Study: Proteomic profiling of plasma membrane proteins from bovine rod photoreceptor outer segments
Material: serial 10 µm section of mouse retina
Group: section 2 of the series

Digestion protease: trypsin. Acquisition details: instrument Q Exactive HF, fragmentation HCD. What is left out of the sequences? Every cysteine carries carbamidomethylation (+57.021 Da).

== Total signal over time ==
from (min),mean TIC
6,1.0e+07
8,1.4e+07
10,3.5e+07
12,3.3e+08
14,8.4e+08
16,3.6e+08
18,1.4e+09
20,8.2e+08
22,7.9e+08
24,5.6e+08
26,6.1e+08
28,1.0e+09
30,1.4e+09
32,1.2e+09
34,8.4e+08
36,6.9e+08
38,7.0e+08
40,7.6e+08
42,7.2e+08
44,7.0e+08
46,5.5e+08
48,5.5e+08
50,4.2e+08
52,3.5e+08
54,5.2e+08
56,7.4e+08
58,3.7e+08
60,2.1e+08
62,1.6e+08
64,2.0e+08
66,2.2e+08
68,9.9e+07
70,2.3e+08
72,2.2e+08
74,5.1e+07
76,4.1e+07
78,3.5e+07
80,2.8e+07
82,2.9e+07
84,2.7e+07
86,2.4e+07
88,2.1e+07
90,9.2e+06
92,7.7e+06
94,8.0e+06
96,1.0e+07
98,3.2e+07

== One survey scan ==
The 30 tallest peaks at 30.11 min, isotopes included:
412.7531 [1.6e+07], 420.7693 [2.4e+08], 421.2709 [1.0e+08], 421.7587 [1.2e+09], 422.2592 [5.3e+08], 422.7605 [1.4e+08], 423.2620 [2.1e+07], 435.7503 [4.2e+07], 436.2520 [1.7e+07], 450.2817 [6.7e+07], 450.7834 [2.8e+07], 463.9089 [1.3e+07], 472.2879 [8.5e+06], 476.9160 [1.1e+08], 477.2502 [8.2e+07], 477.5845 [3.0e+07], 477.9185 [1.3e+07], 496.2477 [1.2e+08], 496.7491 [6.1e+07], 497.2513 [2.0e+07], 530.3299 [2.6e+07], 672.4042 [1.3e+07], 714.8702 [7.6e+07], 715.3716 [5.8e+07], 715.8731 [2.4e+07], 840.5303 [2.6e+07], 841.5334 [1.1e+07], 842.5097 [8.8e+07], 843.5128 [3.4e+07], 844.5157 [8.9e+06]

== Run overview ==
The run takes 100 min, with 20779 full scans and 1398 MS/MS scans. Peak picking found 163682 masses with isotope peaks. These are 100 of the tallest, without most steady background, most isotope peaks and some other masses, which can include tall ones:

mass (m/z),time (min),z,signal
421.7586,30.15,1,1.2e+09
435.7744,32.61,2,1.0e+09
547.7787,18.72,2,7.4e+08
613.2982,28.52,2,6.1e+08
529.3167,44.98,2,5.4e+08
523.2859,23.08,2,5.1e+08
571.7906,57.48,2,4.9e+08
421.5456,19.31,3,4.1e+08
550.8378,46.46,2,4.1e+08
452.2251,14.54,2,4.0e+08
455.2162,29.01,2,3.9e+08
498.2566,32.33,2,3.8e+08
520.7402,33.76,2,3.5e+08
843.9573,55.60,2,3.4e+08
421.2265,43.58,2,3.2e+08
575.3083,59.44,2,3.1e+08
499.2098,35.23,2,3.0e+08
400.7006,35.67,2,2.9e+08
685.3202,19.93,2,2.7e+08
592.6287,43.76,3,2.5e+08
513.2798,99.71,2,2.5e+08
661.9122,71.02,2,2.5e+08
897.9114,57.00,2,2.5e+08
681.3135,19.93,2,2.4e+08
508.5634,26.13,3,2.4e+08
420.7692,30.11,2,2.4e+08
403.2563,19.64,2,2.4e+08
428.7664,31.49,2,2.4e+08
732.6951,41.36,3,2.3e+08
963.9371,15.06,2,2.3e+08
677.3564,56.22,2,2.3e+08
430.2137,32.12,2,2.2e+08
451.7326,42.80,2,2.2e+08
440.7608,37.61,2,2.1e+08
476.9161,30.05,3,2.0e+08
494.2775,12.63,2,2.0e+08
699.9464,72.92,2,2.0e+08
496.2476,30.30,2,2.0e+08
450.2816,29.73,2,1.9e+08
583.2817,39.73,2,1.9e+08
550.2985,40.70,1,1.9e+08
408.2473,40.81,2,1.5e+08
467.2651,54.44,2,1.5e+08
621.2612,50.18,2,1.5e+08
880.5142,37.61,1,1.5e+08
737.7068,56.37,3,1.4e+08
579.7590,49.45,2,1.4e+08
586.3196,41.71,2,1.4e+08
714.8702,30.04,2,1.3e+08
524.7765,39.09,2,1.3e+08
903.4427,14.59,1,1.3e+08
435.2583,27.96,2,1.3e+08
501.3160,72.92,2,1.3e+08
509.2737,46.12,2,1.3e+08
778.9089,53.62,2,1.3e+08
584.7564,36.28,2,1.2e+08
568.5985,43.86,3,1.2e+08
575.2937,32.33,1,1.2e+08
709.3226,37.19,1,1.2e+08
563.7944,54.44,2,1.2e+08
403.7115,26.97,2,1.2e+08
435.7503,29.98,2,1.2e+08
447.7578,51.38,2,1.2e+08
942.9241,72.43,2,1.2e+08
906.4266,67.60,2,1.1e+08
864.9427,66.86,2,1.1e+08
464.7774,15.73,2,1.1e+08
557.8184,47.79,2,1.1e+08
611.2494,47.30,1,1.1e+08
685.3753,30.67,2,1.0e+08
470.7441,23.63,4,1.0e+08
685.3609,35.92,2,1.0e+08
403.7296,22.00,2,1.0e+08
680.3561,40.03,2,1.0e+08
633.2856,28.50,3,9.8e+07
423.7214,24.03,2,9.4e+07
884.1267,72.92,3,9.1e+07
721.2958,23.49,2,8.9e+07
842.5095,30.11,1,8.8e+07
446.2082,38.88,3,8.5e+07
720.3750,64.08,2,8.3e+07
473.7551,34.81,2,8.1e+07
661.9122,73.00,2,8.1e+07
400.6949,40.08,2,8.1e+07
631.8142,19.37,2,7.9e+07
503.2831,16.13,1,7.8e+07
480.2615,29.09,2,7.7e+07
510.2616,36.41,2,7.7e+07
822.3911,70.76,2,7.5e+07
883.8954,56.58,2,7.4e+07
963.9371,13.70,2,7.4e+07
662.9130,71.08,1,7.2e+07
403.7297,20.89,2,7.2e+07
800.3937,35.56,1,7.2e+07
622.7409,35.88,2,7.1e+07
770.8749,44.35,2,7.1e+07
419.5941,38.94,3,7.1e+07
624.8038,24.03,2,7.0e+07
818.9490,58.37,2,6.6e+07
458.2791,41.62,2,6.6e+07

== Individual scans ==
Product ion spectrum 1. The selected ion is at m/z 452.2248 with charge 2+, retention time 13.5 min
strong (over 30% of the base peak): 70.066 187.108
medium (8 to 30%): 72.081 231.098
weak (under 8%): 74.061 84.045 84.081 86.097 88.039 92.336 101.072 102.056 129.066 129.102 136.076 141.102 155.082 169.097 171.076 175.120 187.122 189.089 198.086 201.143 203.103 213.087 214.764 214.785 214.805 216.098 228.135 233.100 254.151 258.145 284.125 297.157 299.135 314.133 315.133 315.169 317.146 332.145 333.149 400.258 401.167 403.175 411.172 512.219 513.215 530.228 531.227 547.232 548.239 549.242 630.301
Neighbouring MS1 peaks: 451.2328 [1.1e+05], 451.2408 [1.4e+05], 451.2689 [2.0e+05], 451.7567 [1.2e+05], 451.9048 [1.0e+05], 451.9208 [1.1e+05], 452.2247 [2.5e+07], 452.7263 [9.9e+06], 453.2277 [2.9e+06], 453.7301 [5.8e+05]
Best hit: TETSQVAPA
P(correct): 95%
Lower-ranked matches: n/a
From: Rhodopsin (Rho, P15409)
Fragment ions: 187.108 [y2] | 258.145 [y3] | 231.098 [b2] | 332.145 [b3] | 547.232 [b5] | 169.097 [y2-H2O] | 213.087 [b2-H2O] | 314.133 [b3-H2O] | 401.167 [b4-H2O] | 74.061 [a1] | 203.103 [a2] | 171.076 [TS-H2O internal] | 189.089 [TS internal] | 198.086 [SQ-H2O internal] | 216.098 [SQ internal] | 228.135 [QV internal] | 297.157 [SQV-H2O internal] | 299.135 [TSQ-H2O internal] | 315.169 [SQV internal] | 317.146 [TSQ internal] | 70.066 [immonium P] | 72.081 [immonium V] | 84.045 [immonium E-H2O] | 101.072 [immonium Q] | 102.056 [immonium E]

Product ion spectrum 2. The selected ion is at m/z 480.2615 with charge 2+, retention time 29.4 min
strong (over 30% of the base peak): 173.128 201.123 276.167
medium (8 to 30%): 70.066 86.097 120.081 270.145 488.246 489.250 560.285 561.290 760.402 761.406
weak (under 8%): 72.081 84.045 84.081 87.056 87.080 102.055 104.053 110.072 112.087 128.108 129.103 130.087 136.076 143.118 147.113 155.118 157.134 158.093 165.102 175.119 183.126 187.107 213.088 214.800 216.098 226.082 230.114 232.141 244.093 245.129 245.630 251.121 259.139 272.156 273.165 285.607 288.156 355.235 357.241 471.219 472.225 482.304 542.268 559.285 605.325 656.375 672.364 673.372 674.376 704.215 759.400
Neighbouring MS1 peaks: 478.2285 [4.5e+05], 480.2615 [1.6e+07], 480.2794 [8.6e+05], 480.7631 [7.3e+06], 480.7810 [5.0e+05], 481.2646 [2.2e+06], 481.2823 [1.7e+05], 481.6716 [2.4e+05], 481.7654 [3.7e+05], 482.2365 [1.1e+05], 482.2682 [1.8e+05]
Best hit: SLSTPPTTR
P(correct): 45%
Lower-ranked matches: none of these, 55%
From: Exonuclease 1 (EXO1, E1BF15, Bos taurus), if the peptide is right
Fragment ions: 175.119 [y1] | 276.167 [y2] | 672.364 [y6] | 759.400 [y7] | 201.123 [b2] | 288.156 [b3] | 158.093 [y1-NH3] | 259.139 [y2-NH3] | 270.145 [b3-H2O] | 173.128 [a2] | 70.066 [immonium P] | 86.097 [immonium L/I] | 112.087 [immonium R-NH3]

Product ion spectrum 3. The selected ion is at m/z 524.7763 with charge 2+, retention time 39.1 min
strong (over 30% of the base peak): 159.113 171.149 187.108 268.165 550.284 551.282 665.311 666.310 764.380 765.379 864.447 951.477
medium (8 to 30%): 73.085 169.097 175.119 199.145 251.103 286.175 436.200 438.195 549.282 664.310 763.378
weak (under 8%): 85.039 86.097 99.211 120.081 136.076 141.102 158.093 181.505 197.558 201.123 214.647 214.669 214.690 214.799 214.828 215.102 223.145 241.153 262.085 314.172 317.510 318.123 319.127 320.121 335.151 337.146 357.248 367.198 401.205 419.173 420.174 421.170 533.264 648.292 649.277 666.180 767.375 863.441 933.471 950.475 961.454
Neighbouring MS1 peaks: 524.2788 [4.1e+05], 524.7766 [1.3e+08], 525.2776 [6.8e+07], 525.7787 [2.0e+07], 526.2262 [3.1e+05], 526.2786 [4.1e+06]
Best hit: VSVVDLTCR
P(correct): 99%
Lower-ranked matches: n/a
From: Glyceraldehyde-3-phosphate dehydrogenase (Gapdh, P16858) (or a close relative)
Fragment ions: 175.119 [y1] | 335.151 [y2] | 436.200 [y3] | 549.282 [y4] | 664.310 [y5] | 763.378 [y6] | 187.108 [b2] | 286.175 [b3] | 158.093 [y1-NH3] | 318.123 [y2-NH3] | 419.173 [y3-NH3] | 169.097 [b2-H2O] | 268.165 [b3-H2O] | 159.113 [a2] | 314.172 [VVD internal] | 401.205 [SVVD internal] | 86.097 [immonium L/I]

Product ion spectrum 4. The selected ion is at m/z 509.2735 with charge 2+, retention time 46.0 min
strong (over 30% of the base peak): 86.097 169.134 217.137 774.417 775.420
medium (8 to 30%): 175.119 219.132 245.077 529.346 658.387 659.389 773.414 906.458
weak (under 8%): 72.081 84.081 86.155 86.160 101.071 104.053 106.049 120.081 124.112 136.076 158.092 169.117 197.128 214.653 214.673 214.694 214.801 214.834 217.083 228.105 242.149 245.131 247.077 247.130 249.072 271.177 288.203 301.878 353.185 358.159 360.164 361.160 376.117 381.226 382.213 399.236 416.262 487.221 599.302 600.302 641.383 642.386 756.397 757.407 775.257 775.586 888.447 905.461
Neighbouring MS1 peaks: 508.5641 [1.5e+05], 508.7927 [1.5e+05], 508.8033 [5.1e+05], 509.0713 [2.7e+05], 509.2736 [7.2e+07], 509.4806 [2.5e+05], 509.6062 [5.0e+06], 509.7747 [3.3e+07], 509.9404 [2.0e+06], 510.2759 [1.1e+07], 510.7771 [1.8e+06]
Best hit: LMDELQLR
P(correct): 99%
Lower-ranked matches: n/a
From: Rod outer segment membrane protein 1 (Rom1, P32958)
Fragment ions: 175.119 [y1] | 288.203 [y2] | 416.262 [y3] | 529.346 [y4] | 658.387 [y5] | 773.414 [y6] | 245.131 [b2] | 158.092 [y1-NH3] | 271.177 [y2-NH3] | 399.236 [y3-NH3] | 217.137 [a2] | 358.159 [DEL internal] | 376.117 [MDE internal] | 86.097 [immonium L/I] | 101.071 [immonium Q] | 104.053 [immonium M]

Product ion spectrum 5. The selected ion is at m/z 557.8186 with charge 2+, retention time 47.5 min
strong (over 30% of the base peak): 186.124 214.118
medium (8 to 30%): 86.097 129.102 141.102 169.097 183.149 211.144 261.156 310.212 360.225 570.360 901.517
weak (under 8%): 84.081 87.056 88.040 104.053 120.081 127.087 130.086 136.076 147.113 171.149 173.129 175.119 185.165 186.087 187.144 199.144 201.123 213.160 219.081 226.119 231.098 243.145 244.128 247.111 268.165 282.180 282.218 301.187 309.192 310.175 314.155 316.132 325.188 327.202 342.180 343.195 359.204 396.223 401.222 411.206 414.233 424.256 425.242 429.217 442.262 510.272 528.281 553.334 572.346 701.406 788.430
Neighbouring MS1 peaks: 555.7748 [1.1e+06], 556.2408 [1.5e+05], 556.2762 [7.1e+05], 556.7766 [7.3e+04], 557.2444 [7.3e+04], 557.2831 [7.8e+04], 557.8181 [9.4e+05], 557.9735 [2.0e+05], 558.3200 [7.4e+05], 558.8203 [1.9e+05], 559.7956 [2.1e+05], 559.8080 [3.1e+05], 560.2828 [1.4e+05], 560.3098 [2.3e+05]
Best hit: NVLSMPIVNK
P(correct): 99%
Lower-ranked matches: n/a
From: Rod cGMP-specific 3',5'-cyclic phosphodiesterase subunit beta (Pde6b, P23440) (or a close relative)
Fragment ions: 147.113 [y1] | 261.156 [y2] | 360.225 [y3] | 570.360 [y5] | 701.406 [y6] | 788.430 [y7] | 901.517 [y8] | 214.118 [b2] | 327.202 [b3] | 414.233 [b4] | 129.102 [y1-H2O] | 130.086 [y1-NH3] | 243.145 [y2-H2O] | 244.128 [y2-NH3] | 343.195 [y3-NH3] | 553.334 [y5-NH3] | 309.192 [b3-H2O] | 310.175 [b3-NH3] | 396.223 [b4-H2O] | 87.056 [a1] | 186.124 [a2] | 173.129 [LS-CO internal] | 183.149 [PI-CO internal] | 185.165 [VL-CO internal] | 201.123 [LS internal] | 211.144 [PI internal] | 213.160 [VL internal] | 219.081 [SM internal] | 310.212 [PIV internal] | 316.132 [SMP internal] | 424.256 [PIVN internal] | 429.217 [LSMP internal] | 84.081 [immonium K-NH3] | 86.097 [immonium L/I] | 104.053 [immonium M]

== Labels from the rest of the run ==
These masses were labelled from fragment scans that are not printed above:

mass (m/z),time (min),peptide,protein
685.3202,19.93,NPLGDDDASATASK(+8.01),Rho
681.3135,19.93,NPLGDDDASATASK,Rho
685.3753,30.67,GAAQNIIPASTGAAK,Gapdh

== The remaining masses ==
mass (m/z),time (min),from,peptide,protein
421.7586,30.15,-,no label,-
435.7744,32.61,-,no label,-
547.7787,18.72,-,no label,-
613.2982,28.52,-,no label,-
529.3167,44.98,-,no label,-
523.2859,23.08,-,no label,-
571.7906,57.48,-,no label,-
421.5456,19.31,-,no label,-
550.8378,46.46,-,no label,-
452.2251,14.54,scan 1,TETSQVAPA,Rho
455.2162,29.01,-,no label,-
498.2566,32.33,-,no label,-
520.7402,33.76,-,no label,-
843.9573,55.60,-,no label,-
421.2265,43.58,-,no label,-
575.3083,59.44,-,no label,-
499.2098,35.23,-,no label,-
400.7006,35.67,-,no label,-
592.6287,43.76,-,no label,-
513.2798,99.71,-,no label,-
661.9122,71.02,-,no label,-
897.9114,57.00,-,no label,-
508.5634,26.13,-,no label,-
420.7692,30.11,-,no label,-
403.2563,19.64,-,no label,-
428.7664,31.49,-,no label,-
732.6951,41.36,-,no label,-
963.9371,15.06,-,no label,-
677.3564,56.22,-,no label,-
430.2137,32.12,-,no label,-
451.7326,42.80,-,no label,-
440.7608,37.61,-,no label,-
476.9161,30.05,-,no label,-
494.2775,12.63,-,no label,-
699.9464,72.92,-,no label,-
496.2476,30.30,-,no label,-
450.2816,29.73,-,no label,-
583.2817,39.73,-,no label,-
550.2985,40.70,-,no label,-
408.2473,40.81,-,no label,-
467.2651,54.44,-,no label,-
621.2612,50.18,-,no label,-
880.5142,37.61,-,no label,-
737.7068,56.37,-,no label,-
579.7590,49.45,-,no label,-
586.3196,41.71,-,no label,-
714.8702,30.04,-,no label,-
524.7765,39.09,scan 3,VSVVDLTCR,Gapdh (or a close relative)
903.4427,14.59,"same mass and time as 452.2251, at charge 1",TETSQVAPA,Rho
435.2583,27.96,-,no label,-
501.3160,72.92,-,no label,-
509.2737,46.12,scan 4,LMDELQLR,Rom1
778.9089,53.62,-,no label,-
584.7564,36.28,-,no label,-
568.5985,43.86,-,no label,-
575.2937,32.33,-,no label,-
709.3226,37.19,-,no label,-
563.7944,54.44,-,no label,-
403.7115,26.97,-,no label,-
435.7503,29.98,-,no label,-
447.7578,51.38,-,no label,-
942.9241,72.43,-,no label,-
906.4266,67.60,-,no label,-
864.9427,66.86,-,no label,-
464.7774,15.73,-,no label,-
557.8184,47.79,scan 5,NVLSMPIVNK,Pde6b (or a close relative)
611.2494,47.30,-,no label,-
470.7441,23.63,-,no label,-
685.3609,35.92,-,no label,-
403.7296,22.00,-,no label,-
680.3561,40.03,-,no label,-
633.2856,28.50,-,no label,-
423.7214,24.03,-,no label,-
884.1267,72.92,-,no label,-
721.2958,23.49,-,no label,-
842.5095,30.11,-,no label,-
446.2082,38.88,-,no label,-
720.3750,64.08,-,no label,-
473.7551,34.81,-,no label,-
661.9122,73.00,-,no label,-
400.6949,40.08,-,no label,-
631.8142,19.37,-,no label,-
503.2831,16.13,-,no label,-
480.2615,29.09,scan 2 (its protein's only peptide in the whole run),SLSTPPTTR (only a guess),"EXO1, if the peptide is right (rests on one peptide)"
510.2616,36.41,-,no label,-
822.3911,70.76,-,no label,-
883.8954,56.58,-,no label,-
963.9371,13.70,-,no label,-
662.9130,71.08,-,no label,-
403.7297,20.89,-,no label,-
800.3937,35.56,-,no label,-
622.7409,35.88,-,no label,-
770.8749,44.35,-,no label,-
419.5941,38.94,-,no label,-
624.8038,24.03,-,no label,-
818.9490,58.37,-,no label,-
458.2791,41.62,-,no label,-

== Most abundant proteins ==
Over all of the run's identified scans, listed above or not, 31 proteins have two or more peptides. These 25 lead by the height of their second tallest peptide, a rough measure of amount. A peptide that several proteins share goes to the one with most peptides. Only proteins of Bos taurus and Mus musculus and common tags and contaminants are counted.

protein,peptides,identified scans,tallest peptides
"Rhodopsin (Rho, P15409)",7,116,4.0e+08 2.7e+08 3.0e+07
"Glyceraldehyde-3-phosphate dehydrogenase (Gapdh, P16858)",4,13,1.3e+08 1.0e+08 2.7e+06
"Rod outer segment membrane protein 1 (Rom1, P32958)",3,11,1.3e+08 6.3e+07 5.5e+05
"Guanine nucleotide-binding protein G(I)/G(S)/G(T) subunit beta-1 (Gnb1, P62874)",2,19,4.5e+08 4.2e+07
"Rod cGMP-specific 3',5'-cyclic phosphodiesterase subunit beta (Pde6b, P23440)",6,19,1.1e+08 3.3e+07 2.9e+07
"Pyruvate kinase PKM (Pkm, P52480)",2,4,5.6e+07 2.7e+07
"ADP/ATP translocase 1 (Slc25a4, P48962)",5,13,3.6e+07 2.4e+07 1.4e+07
"Fructose-bisphosphate aldolase A (Aldoa, P05064)",2,13,2.4e+07 1.2e+07
"Retinal-specific phospholipid-transporting ATPase ABCA4 (Abca4, O35600)",7,44,9.6e+06 8.9e+06 6.9e+06
"Isoform 3 of Transmembrane protein 237 (Tmem237, Q3V0J1-3) (or a close relative)",3,21,9.0e+06 7.9e+06 2.9e+06
"Malate dehydrogenase, mitochondrial (Mdh2, P08249)",3,6,1.0e+07 7.9e+06 5.8e+06
"Recoverin (Rcvrn, P34057)",2,12,2.7e+07 5.4e+06
"Prominin-1 (Prom1, O54990)",4,24,9.6e+06 5.3e+06 2.7e+06
"Meckelin (Tmem67, Q8BR76)",3,17,7.5e+06 5.0e+06 3.5e+06
"ATP synthase F(1) complex subunit alpha, mitochondrial (Atp5f1a, Q03265)",2,9,2.3e+07 4.2e+06
"ATP synthase F(1) complex subunit gamma, mitochondrial (Atp5f1c, Q91VR2)",2,5,6.2e+06 4.1e+06
"Cadherin-related family member 1 (Cdhr1, Q8VHP6)",5,22,1.1e+07 3.7e+06 3.5e+06
"Heat shock protein HSP 90-alpha (Hsp90aa1, P07901)",2,12,3.5e+06 2.6e+06
"S-arrestin (Sag, P20443)",2,9,2.6e+07 2.0e+06
"GTP-binding nuclear protein Ran (Ran, P62827)",2,2,3.7e+06 2.0e+06
"Rootletin (Crocc, Q8CJ40)",3,10,2.4e+06 1.9e+06 1.2e+06
"Hexokinase-2 (Hk2, O08528)",3,6,2.3e+06 1.9e+06 0
"Elongation factor 1-alpha 1 (Eef1a1, P10126)",2,6,2.2e+07 1.4e+06
"Keratin, type I cytoskeletal 9 (KRT9, P35527, Homo sapiens), a common contaminant",2,5,3.6e+06 1.3e+06
"Vesicle-fusing ATPase (Nsf, P46460)",2,3,2.3e+06 8.9e+05